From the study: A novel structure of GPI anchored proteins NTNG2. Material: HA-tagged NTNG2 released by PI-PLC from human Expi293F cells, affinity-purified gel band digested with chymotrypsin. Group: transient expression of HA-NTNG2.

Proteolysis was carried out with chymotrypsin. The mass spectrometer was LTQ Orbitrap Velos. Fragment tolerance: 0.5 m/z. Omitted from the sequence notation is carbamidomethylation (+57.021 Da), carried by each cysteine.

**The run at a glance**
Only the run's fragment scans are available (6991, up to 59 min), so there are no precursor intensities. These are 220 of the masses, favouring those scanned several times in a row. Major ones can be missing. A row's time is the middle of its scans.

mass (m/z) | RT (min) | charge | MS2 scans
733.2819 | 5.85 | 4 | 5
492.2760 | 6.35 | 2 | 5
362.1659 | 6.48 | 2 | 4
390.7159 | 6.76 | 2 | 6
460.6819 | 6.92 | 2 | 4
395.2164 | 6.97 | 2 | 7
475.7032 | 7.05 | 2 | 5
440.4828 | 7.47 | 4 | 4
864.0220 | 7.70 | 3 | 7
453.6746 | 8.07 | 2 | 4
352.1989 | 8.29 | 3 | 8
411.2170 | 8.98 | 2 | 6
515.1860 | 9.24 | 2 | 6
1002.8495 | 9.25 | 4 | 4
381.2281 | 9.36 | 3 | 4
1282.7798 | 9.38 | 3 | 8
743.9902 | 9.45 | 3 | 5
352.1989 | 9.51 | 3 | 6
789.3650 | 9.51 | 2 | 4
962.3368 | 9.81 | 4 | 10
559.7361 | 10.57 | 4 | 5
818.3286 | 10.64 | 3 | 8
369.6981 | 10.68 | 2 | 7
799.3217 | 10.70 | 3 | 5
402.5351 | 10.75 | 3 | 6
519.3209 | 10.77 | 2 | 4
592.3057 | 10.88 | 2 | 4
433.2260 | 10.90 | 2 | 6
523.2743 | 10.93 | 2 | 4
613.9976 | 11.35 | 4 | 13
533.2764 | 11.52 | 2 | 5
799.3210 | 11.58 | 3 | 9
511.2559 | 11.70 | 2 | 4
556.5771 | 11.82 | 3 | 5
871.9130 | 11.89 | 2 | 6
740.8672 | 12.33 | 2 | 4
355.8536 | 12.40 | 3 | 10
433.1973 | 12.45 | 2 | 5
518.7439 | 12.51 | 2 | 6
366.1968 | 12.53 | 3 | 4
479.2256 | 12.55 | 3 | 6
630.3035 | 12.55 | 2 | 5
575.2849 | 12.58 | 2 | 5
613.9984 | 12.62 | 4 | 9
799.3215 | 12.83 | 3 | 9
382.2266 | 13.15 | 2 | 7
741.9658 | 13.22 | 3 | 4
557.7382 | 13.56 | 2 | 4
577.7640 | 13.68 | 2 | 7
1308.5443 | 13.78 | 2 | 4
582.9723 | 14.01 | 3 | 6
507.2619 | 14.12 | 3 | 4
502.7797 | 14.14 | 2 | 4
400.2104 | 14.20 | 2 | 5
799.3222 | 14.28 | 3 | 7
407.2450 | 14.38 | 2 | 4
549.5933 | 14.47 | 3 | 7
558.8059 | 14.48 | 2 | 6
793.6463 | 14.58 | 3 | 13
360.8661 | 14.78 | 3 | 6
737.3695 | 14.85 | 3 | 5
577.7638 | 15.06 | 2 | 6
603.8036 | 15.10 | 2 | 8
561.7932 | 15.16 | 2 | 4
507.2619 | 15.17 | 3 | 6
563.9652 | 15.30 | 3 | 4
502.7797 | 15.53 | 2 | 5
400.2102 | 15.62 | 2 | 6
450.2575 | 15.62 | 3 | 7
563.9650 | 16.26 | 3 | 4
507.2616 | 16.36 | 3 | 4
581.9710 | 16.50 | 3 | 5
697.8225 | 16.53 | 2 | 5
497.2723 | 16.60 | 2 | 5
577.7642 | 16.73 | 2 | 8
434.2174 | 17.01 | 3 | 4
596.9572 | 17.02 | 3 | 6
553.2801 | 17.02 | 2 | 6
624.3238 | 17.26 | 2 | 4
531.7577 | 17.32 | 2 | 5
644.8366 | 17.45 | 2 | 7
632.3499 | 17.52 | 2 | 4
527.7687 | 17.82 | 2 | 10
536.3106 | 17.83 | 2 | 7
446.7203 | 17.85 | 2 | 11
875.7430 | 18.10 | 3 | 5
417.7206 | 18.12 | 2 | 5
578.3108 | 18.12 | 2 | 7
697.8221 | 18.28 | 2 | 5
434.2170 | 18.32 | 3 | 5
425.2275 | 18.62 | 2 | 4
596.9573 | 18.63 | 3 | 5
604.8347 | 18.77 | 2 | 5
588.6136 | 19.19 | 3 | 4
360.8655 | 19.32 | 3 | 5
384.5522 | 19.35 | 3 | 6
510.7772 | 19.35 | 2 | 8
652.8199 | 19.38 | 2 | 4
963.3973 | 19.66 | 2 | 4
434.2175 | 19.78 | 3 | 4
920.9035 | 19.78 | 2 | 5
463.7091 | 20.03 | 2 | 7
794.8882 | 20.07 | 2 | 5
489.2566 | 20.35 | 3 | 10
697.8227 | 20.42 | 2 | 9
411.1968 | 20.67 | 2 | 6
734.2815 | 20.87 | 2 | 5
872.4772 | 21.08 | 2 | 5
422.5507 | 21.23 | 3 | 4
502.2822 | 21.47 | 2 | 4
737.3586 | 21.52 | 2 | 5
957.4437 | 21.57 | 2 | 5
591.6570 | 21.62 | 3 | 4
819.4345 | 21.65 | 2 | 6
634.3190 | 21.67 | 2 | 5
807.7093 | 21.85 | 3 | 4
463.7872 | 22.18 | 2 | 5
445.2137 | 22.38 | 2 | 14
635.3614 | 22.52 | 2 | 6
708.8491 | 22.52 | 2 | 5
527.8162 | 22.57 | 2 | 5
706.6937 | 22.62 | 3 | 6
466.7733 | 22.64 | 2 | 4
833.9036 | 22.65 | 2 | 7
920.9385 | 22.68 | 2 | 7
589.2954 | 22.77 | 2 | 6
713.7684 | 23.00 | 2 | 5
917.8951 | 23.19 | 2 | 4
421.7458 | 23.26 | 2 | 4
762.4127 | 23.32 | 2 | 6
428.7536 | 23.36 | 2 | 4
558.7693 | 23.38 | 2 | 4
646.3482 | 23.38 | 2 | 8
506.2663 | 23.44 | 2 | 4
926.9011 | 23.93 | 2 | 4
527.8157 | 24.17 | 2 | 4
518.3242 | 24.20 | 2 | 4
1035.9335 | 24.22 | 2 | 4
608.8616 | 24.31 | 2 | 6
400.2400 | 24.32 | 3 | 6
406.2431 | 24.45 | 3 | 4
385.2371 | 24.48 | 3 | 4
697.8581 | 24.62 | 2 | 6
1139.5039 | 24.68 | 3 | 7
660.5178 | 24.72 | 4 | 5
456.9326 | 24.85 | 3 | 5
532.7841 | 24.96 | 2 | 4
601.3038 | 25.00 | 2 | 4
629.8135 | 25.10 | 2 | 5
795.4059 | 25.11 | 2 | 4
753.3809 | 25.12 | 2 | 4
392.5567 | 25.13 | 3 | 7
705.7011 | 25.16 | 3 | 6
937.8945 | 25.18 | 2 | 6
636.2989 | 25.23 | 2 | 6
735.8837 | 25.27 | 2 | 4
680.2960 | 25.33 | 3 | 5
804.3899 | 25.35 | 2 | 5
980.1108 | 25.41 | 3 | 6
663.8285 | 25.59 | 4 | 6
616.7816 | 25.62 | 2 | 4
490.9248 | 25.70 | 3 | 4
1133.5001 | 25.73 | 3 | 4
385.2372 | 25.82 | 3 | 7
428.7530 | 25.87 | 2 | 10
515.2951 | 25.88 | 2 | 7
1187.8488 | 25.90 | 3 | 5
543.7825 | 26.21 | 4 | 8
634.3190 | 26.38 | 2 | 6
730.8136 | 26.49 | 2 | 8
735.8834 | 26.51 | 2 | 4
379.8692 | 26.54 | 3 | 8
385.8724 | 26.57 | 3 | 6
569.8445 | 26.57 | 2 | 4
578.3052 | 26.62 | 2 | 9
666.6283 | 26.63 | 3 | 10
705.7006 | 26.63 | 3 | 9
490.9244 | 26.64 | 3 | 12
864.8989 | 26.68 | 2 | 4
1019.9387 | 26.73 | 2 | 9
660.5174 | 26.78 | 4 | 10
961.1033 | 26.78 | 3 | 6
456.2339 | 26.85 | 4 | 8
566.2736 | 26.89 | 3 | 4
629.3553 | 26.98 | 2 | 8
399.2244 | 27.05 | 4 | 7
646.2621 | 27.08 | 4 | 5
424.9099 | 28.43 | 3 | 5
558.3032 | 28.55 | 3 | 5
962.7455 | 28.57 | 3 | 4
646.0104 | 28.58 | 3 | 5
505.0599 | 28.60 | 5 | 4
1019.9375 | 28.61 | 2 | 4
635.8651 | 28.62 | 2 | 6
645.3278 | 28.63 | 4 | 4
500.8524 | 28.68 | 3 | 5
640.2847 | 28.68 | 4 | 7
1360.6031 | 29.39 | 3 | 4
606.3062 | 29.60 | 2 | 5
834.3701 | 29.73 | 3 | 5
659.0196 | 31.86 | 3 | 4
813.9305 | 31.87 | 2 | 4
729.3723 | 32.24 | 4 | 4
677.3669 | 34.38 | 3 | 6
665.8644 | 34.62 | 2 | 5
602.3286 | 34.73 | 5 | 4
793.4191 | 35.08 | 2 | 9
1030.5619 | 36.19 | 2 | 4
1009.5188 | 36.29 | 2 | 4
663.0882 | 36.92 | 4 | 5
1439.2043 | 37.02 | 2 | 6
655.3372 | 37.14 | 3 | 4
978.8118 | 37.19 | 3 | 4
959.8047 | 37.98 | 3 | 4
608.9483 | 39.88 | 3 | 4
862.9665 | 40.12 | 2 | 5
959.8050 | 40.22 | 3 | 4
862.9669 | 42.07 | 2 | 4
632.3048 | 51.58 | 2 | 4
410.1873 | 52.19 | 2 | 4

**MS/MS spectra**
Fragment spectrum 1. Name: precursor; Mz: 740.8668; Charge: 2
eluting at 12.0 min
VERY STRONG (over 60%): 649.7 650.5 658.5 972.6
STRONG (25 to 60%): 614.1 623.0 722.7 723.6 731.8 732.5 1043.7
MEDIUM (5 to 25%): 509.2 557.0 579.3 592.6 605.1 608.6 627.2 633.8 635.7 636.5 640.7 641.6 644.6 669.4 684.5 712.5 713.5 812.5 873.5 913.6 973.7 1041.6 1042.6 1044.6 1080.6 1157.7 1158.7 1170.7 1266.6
Putative peptide: ITGESKEQVANSAF
How sure: uncertain
Other possibilities: ITGETKDQVANSAF, uncertain
More than one peptide fits the precursor and some of the fragments.
Marked peaks under the best match:
* 509.2 = y5
* 1080.6 = y10
* 1266.6 = y12 +GE
* 684.5 = y13++ +T
* 873.5 = b8
* 972.6 = b9 +V
* 1043.7 = b10 +A
* 1157.7 = b11 +N
* 623.0 = b12++ +S
* 658.5 = b13++ +A
* 731.8 = p-H2O++
* 973.7 = b9 isotope
* 1044.6 = b10 isotope
* 1158.7 = b11 isotope

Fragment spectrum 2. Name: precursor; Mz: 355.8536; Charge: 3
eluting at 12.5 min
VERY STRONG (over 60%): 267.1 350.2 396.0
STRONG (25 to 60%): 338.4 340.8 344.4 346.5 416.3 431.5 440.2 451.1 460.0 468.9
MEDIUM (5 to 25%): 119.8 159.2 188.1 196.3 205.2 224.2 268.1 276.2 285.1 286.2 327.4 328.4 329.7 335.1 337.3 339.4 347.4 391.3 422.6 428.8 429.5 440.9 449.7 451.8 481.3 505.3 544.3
Putative peptide: FQDKRVSW
How sure: secure
Marked peaks:
* 205.2 = y1 +W
* 396.0 = y6++
* 460.0 = y7++ +Q
* 276.2 = b2 +FQ
* 431.5 = b7++
* 338.4 = y5++ or b5++
* 391.3 = y3 or b3
* 350.2 = p-H2O+++
* 159.2 = immonium W

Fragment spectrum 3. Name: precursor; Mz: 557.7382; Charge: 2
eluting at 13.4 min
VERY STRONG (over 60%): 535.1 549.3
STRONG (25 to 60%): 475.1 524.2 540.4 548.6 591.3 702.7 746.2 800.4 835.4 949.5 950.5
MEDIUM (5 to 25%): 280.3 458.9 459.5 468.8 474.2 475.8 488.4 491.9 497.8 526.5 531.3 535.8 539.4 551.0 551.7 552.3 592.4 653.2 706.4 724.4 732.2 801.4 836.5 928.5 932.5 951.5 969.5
Putative peptide: GEKFEDENF
How sure: secure
Marked peaks:
* 280.3 = y2 +NF
* 524.2 = y4 +DE
* 653.2 = y5 +E
* 800.4 = y6 +F
* 928.5 = y7 +K
* 591.3 = b5
* 706.4 = b6 +D
* 835.4 = b7 +E
* 949.5 = b8 +N
* 932.5 = b8-NH3
* 548.6 = p-H2O++
* 592.4 = b5 isotope
* 801.4 = y6 isotope
* 836.5 = b7 isotope
* 950.5 = b8 isotope

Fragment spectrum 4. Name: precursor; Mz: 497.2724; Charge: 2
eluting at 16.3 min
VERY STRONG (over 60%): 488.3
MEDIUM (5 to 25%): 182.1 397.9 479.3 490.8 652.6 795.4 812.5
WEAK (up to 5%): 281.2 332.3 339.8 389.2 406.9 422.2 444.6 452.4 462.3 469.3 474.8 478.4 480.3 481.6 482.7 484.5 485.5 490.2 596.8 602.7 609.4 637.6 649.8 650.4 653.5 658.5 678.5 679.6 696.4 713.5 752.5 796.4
Putative peptide: QLDRISVY
How sure: secure
Marked peaks:
* 182.1 = y1 +Y
* 281.2 = y2 +V
* 752.5 = y6
* 713.5 = b6
* 812.5 = b7 +V
* 696.4 = b6-NH3
* 795.4 = b7-NH3
* 485.5 = a4
* 488.3 = p-H2O++
* 796.4 = b7-NH3 isotope

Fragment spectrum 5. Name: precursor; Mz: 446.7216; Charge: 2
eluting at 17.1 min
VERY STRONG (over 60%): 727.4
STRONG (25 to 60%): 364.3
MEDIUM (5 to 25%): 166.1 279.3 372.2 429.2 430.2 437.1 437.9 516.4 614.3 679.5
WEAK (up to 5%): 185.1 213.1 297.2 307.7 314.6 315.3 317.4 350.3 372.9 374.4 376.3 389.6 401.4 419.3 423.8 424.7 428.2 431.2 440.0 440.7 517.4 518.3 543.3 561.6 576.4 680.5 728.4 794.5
Putative peptide: RCPEALF
How sure: probable
Other possibilities: RCPEAIF, outside chance
Mass alone cannot separate the I and L versions.
Marked peaks under the best match:
* 166.1 = y1 +F
* 279.3 = y2 +L
* 350.3 = y3 +A
* 543.3 = b4
* 614.3 = b5 +A
* 727.4 = b6 +L
* 364.3 = b6++
* 437.9 = p-H2O++
* 728.4 = b6 isotope

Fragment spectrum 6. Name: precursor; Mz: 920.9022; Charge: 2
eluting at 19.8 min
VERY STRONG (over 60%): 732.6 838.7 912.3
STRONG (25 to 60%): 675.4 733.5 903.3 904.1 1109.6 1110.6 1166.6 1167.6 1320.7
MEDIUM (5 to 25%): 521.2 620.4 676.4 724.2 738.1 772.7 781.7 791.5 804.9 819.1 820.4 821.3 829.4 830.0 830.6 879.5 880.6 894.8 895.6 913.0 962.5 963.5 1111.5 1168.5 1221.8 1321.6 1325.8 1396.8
Putative peptide: GFGDSRGGGGNFGPGPGSNF
How sure: secure
Marked peaks:
* 521.2 = y5
* 675.4 = y7 +PG
* 732.6 = y8 +G
* 879.5 = y9 +F
* 1221.8 = y14
* 819.1 = y18++
* 620.4 = b6
* 791.5 = b9 +GGG
* 962.5 = b11 +GN
* 1109.6 = b12 +F
* 1166.6 = b13 +G
* 1320.7 = b15 +PG
* 738.1 = b17++ +PG
* 838.7 = b19++ +SN
* 820.4 = a10
* 781.7 = b18++ or y17-H2O++
* 912.3 = p-H2O++
* 676.4 = y7 isotope
* 733.5 = y8 isotope
* 880.6 = y9 isotope
* 963.5 = b11 isotope
* 1110.6 = b12 isotope
* 1167.6 = b13 isotope
* 1321.6 = b15 isotope

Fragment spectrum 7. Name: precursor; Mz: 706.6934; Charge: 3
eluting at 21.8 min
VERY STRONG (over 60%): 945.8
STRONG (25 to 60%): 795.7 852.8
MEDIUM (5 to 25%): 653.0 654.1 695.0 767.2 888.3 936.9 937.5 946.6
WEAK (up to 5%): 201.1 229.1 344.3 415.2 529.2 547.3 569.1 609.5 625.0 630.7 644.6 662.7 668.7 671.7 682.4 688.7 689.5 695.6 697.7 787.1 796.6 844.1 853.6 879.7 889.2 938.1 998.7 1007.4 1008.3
Putative peptide: DIDANGILNVTATDKSTGKAN
How sure: probable
Marked peaks:
* 767.2 = y15++
* 795.7 = y16++ +G
* 852.8 = y17++ +N
* 888.3 = y18++ +A
* 945.8 = y19++ +D
* 229.1 = b2 +DI
* 344.3 = b3 +D
* 415.2 = b4 +A
* 529.2 = b5 +N
* 682.4 = b7-NH3
* 1007.4 = b10-H2O
* 201.1 = a2
* 936.9 = y19-H2O++ or y19-NH3++

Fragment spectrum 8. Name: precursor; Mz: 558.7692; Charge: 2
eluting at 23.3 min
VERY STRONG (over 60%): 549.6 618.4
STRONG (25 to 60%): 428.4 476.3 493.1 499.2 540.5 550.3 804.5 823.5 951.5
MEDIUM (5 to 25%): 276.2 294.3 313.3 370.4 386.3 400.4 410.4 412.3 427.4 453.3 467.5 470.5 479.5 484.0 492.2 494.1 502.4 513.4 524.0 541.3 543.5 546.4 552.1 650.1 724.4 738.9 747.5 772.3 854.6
Putative peptide: [Acetyl]-AAQGEPQVQF
How sure: secure
Marked peaks:
* 294.3 = y2 +QF
* 618.4 = y5 +PQV
* 747.5 = y6 +E
* 804.5 = y7 +G
* 313.3 = b3 +[Acetyl]-AAQ
* 370.4 = b4 +G
* 499.2 = b5 +E
* 724.4 = b7 +PQ
* 823.5 = b8 +V
* 951.5 = b9 +Q
* 276.2 = y2-H2O
* 549.6 = p-H2O++

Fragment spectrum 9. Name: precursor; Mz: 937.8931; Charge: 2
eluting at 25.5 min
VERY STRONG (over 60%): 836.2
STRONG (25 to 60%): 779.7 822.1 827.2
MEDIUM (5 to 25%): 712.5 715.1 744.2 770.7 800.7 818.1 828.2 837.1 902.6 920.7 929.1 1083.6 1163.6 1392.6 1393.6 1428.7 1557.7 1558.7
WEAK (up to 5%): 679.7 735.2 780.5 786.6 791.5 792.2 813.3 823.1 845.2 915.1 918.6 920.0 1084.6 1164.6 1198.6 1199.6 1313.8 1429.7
Putative peptide: APGTGVGGDSHFDDDELW
How sure: secure
Marked peaks:
* 1163.6 = y9
* 1392.6 = y12 +GGD
* 902.6 = y17++
* 712.5 = b9
* 1083.6 = b12 +SHF
* 1198.6 = b13 +D
* 1313.8 = b14 +D
* 1428.7 = b15 +D
* 715.1 = b15++
* 1557.7 = b16 +E
* 779.7 = b16++
* 836.2 = b17++ +L
* 918.6 = b11-H2O
* 929.1 = p-H2O++
* 1084.6 = b12 isotope
* 1164.6 = y9 isotope
* 1199.6 = b13 isotope
* 1393.6 = y12 isotope
* 1429.7 = b15 isotope
* 1558.7 = b16 isotope

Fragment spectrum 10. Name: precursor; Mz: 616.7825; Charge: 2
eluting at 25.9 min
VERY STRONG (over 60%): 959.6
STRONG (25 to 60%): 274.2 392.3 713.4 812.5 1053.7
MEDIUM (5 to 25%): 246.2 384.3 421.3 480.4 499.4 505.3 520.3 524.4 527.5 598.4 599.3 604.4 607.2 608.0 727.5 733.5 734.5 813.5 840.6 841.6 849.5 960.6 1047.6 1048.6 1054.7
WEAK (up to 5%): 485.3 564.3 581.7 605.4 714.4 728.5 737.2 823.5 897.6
Putative peptide: SWFVDDVEVH
How sure: secure
Marked peaks:
* 384.3 = y3 +EVH
* 598.4 = y5 +DV
* 713.4 = y6 +D
* 812.5 = y7 +V
* 959.6 = y8 +F
* 480.4 = y8++
* 274.2 = b2 +SW
* 421.3 = b3 +F
* 520.3 = b4 +V
* 849.5 = b7 +DDV
* 246.2 = a2
* 608.0 = p-H2O++
* 599.3 = y5 isotope
* 714.4 = y6 isotope
* 813.5 = y7 isotope
* 960.6 = y8 isotope

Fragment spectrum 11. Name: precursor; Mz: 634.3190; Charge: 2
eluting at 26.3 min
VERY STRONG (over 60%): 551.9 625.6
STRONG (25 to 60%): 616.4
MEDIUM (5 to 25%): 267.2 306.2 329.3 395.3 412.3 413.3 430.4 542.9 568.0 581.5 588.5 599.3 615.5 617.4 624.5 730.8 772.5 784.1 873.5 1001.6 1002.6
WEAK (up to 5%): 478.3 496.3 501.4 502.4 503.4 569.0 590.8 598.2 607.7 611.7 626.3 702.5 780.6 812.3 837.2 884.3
Putative peptide: RFPEELTQTF
How sure: probable
Marked peaks:
* 267.2 = y2 +TF
* 395.3 = y3 +Q
* 496.3 = y4 +T
* 772.5 = b6
* 873.5 = b7 +T
* 1001.6 = b8 +Q
* 551.9 = b9++ +T
* 478.3 = y4-H2O
* 542.9 = b9-H2O++
* 502.4 = a4
* 625.6 = p-H2O++
* 1002.6 = b8 isotope

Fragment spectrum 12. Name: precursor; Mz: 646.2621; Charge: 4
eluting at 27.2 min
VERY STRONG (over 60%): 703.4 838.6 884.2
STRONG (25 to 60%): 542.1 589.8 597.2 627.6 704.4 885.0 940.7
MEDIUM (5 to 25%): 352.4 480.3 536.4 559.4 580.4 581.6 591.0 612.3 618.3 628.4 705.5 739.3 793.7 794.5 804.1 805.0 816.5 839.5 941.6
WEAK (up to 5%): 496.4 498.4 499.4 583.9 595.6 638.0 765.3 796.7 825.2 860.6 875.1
Putative peptide: CECREGAAGPKCDDCLPTHYW
How sure: secure
Marked peaks:
* 703.4 = y5
* 352.4 = y5++
* 825.2 = y13++
* 860.6 = y14++ +A
* 496.4 = b9++
* 804.1 = b14++
* 884.2 = b15++ +C
* 589.8 = b15+++
* 940.7 = b16++ +L
* 627.6 = b16+++
* 793.7 = b20+++
* 536.4 = b14+++ or b10-NH3++
* 704.4 = y5 isotope

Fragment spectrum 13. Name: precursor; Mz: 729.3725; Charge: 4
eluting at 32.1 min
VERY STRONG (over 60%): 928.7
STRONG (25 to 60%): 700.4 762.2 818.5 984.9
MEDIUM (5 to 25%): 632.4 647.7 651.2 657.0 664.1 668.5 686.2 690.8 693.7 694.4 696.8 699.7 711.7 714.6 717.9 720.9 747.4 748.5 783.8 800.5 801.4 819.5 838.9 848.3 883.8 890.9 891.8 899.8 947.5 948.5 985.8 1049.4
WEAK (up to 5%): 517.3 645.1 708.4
Putative peptide: GGNSSPSAKDIKKILDSVGIEADDDRLN
How sure: probable
Marked peaks:
* 517.3 = y4
* 632.4 = y5 +D
* 747.4 = y6 +D
* 818.5 = y7 +A
* 947.5 = y8 +E
* 899.8 = b18++
* 984.9 = b20++ +GI
* 657.0 = b20+++
* 1049.4 = b21++ +E
* 748.5 = y6 isotope
* 819.5 = y7 isotope
* 948.5 = y8 isotope

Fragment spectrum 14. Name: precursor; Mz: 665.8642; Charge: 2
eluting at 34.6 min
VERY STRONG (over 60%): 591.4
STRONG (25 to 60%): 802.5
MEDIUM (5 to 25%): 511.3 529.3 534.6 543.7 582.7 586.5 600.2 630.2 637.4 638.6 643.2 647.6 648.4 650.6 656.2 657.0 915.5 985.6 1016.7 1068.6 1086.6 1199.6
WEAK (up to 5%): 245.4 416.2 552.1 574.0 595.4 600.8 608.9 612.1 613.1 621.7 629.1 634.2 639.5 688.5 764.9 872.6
Putative peptide: NSLTINNDITLL
How sure: secure
Marked peaks:
* 245.4 = y2 +LL
* 688.5 = y6
* 802.5 = y7 +N
* 915.5 = y8 +I
* 1016.7 = y9 +T
* 416.2 = b4
* 529.3 = b5 +I
* 643.2 = b6 +N
* 872.6 = b8 +ND
* 985.6 = b9 +I
* 1086.6 = b10 +T
* 511.3 = b5-H2O
* 1068.6 = b10-H2O
* 657.0 = p-H2O++

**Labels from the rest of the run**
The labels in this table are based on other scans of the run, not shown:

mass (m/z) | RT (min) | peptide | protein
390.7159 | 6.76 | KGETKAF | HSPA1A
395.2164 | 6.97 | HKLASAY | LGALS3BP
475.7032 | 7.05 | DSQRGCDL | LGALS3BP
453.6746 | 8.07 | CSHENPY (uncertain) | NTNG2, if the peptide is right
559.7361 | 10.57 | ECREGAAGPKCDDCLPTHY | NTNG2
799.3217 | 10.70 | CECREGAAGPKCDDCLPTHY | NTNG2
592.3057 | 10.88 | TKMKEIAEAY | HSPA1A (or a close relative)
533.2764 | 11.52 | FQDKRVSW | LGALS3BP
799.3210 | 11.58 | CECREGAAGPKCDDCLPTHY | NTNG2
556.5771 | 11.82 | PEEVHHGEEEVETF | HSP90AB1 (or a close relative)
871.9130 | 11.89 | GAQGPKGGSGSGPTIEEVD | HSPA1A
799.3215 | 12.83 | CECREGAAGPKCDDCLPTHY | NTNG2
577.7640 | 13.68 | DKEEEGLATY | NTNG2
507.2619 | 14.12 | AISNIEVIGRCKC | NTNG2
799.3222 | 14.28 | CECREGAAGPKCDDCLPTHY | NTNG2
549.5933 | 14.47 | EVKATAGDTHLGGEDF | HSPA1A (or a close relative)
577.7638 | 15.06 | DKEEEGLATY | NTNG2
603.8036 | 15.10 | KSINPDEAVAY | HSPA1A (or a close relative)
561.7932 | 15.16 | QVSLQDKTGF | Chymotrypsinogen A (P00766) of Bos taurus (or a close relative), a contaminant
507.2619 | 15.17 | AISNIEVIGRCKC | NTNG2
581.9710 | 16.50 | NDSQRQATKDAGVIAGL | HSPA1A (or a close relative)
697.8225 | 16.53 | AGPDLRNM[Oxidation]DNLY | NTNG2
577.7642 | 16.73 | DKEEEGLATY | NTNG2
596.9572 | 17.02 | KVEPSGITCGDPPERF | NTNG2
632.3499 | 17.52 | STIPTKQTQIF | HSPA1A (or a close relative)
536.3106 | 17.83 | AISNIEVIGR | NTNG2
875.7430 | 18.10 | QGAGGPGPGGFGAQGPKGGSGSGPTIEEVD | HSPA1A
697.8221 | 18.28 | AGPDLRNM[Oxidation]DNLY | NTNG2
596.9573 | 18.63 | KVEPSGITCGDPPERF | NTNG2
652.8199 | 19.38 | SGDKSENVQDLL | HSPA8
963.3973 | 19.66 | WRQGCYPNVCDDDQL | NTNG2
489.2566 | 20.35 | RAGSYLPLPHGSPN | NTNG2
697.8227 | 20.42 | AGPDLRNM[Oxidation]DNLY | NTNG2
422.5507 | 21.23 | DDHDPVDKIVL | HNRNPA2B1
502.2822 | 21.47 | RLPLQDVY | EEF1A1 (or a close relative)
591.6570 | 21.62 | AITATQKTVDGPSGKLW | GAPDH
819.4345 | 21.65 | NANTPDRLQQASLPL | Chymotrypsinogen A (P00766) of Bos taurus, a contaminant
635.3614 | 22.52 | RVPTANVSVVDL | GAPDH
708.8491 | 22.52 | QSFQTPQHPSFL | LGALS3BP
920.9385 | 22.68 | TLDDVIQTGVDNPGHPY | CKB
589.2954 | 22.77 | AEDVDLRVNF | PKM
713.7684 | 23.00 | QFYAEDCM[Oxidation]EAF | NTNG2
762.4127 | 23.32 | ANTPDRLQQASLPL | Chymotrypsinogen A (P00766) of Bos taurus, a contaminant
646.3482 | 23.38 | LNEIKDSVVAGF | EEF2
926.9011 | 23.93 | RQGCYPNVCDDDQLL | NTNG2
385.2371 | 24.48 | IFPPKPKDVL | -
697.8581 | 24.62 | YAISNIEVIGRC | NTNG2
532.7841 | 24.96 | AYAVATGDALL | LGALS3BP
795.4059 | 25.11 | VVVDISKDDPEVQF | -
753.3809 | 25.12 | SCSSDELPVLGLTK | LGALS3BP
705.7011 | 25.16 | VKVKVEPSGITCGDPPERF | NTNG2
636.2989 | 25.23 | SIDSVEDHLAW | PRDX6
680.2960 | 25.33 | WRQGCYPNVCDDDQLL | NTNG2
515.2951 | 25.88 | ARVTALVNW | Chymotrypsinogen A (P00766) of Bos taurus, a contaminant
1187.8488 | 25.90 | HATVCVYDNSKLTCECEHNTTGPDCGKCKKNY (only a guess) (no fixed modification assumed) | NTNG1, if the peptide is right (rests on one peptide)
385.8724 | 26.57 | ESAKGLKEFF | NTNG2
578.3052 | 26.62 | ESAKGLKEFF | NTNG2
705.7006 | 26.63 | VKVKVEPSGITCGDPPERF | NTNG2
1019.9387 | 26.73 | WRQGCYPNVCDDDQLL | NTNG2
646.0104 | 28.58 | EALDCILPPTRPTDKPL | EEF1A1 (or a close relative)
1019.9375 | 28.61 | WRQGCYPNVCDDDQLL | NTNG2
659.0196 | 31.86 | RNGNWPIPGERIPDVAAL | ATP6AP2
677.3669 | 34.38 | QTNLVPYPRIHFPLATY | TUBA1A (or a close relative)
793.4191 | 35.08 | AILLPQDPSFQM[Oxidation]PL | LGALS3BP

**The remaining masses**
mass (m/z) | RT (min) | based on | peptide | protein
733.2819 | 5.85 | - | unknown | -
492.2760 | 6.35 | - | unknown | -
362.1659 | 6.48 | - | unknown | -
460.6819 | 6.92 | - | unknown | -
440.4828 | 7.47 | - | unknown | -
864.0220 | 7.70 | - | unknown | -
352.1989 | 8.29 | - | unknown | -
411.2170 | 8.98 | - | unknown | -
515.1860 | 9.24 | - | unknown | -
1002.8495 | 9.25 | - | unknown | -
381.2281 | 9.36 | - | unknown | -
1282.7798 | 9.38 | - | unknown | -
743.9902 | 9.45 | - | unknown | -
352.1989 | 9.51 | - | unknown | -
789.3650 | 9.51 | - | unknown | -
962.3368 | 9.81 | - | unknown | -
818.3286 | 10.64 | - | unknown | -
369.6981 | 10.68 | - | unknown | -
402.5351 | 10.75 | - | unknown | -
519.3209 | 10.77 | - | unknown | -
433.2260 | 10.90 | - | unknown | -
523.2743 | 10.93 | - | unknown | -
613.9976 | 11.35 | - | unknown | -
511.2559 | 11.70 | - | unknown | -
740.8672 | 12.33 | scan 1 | ITGESKEQVANSAF (uncertain) | HSP90AB1 (or a close relative), if the peptide is right
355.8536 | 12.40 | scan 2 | FQDKRVSW | LGALS3BP
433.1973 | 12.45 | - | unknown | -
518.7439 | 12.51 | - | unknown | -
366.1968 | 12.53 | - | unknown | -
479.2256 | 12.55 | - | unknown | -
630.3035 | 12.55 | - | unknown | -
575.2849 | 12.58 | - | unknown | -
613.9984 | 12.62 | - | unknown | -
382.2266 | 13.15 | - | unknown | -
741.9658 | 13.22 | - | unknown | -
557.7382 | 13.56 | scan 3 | GEKFEDENF | PPIA (or a close relative)
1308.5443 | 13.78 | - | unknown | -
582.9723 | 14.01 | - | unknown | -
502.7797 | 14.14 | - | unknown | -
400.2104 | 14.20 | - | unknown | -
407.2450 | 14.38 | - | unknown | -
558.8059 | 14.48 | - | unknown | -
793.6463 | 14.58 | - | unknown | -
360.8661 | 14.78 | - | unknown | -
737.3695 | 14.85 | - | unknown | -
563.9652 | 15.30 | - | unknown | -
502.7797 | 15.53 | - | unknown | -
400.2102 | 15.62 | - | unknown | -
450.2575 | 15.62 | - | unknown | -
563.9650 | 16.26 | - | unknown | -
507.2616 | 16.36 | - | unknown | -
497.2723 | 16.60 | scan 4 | QLDRISVY | TUBB
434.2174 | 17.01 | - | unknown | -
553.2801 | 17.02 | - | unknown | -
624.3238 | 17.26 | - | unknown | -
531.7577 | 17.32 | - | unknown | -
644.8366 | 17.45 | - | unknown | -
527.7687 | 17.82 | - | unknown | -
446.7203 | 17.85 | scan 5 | RCPEALF | ACTG1 (or a close relative)
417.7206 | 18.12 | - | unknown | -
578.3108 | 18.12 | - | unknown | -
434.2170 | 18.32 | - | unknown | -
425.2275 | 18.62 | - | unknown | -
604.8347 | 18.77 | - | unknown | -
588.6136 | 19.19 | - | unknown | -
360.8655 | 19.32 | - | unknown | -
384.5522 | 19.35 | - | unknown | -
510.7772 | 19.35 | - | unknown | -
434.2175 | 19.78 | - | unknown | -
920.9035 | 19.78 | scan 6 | GFGDSRGGGGNFGPGPGSNF | HNRNPA2B1
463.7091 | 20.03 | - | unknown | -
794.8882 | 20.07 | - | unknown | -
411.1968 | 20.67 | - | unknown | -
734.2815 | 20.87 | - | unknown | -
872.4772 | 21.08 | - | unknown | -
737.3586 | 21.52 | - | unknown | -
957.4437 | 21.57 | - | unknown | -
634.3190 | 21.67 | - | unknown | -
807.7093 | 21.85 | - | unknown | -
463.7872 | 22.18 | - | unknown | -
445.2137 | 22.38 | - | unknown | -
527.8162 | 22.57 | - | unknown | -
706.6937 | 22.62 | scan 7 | DIDANGILNVTATDKSTGKAN | HSPA1A
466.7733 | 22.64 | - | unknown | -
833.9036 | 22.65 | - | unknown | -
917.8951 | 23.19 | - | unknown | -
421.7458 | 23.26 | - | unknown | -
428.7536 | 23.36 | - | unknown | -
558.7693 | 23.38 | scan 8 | [Acetyl]-AAQGEPQVQF | RAN
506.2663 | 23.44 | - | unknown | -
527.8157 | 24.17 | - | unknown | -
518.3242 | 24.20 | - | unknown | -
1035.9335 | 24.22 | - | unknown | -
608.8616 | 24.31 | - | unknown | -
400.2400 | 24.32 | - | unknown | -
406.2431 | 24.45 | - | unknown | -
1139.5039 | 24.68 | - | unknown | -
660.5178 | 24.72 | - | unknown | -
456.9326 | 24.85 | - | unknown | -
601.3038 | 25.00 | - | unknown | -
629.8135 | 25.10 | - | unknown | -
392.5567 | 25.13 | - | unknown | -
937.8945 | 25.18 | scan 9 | APGTGVGGDSHFDDDELW | MMP2
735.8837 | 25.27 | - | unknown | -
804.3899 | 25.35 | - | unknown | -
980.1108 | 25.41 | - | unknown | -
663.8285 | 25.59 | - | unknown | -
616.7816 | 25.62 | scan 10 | SWFVDDVEVH | -
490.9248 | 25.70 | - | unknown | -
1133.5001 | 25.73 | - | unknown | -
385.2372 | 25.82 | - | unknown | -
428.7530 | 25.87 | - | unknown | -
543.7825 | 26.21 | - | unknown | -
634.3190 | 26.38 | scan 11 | RFPEELTQTF | EEF1G
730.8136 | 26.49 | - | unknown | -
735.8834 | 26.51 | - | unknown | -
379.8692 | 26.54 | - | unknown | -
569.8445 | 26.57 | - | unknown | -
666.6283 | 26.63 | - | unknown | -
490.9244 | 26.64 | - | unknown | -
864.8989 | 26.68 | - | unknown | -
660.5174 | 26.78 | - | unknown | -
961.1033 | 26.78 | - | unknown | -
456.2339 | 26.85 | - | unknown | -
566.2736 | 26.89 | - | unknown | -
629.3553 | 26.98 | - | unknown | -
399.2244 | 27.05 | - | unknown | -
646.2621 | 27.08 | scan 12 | CECREGAAGPKCDDCLPTHYW | NTNG2
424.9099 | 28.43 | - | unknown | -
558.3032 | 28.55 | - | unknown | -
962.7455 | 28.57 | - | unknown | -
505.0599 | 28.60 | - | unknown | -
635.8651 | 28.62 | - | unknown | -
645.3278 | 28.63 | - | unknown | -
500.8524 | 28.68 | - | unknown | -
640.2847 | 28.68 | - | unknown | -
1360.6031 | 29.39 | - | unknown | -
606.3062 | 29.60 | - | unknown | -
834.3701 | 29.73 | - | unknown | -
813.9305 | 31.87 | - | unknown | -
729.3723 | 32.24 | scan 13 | GGNSSPSAKDIKKILDSVGIEADDDRLN | RPLP2
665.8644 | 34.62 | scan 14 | NSLTINNDITLL | Chymotrypsinogen A (P00766) of Bos taurus, a contaminant
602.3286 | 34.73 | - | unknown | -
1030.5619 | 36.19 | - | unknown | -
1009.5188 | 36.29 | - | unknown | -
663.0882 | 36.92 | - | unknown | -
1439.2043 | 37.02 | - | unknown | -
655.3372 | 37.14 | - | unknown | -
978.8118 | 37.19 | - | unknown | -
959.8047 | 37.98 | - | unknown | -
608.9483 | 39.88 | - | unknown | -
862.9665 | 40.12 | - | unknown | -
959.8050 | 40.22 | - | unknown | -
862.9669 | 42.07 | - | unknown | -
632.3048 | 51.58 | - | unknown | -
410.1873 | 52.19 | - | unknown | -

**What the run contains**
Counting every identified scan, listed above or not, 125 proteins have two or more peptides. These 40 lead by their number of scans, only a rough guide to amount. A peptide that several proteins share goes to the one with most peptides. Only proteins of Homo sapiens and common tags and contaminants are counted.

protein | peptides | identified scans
Netrin-G2 (NTNG2, Q96CW9) | 96 | 686
Heat shock 70 kDa protein 1A (HSPA1A, P0DMV8) | 78 | 264
Galectin-3-binding protein (LGALS3BP, Q08380) | 53 | 155
Glyceraldehyde-3-phosphate dehydrogenase (GAPDH, P04406) | 22 | 55
Heat shock protein HSP 90-alpha (HSP90AA1, P07900) | 28 | 49
Elongation factor 2 (EEF2, P13639) | 28 | 49
Chymotrypsinogen A (P00766, Bos taurus), a common contaminant | 16 | 45
Clusterin (CLU, P10909) | 21 | 40
72 kDa type IV collagenase (MMP2, P08253) | 23 | 38
Tubulin alpha-1A chain (TUBA1A, Q71U36) (or a close relative) | 23 | 37
Actin, cytoplasmic 2 (ACTG1, P63261) (or a close relative) | 22 | 37
Creatine kinase B-type (CKB, P12277) | 14 | 33
Ubiquitin-like modifier-activating enzyme 1 (UBA1, P22314) | 16 | 27
Elongation factor 1-alpha 1 (EEF1A1, P68104) | 12 | 24
Pyruvate kinase PKM (PKM, P14618) | 14 | 23
Heat shock cognate 71 kDa protein (HSPA8, P11142) | 12 | 23
Alpha-enolase (ENO1, P06733) | 15 | 21
Tubulin beta chain (TUBB, P07437) | 14 | 21
Renin receptor (ATP6AP2, O75787) | 11 | 18
Heat shock protein HSP 90-beta (HSP90AB1, P08238) | 11 | 17
Peroxiredoxin-6 (PRDX6, P30041) | 10 | 17
Heterogeneous nuclear ribonucleoproteins A2/B1 (HNRNPA2B1, P22626) | 8 | 17
14-3-3 protein theta (YWHAQ, P27348) | 9 | 15
T-complex protein 1 subunit eta (CCT7, Q99832) | 10 | 14
GTP-binding nuclear protein Ran (RAN, P62826) | 8 | 13
T-complex protein 1 subunit delta (CCT4, P50991) | 10 | 12
Peroxiredoxin-1 (PRDX1, Q06830) | 7 | 12
Phosphoglycerate kinase 1 (PGK1, P00558) | 8 | 11
Elongation factor 1-gamma (EEF1G, P26641) | 7 | 11
RNA-binding protein FUS (FUS, P35637) | 8 | 10
Peptidyl-prolyl cis-trans isomerase FKBP4 (FKBP4, Q02790) | 8 | 10
T-complex protein 1 subunit alpha (TCP1, P17987) | 7 | 10
Glutaminyl-peptide cyclotransferase (QPCT, Q16769) | 6 | 10
Small ribosomal subunit protein uS2B (RPSA2, A0A8I5KQE6) (or a close relative) | 5 | 10
Metalloproteinase inhibitor 2 (TIMP2, P16035) | 8 | 9
Fatty acid synthase (FASN, P49327) | 7 | 9
Polypyrimidine tract-binding protein 1 (PTBP1, P26599) | 7 | 9
Peptidyl-prolyl cis-trans isomerase A (PPIA, P62937) | 5 | 9
T-complex protein 1 subunit epsilon (CCT5, P48643) | 8 | 8
Cofilin-1 (CFL1, P23528) | 7 | 8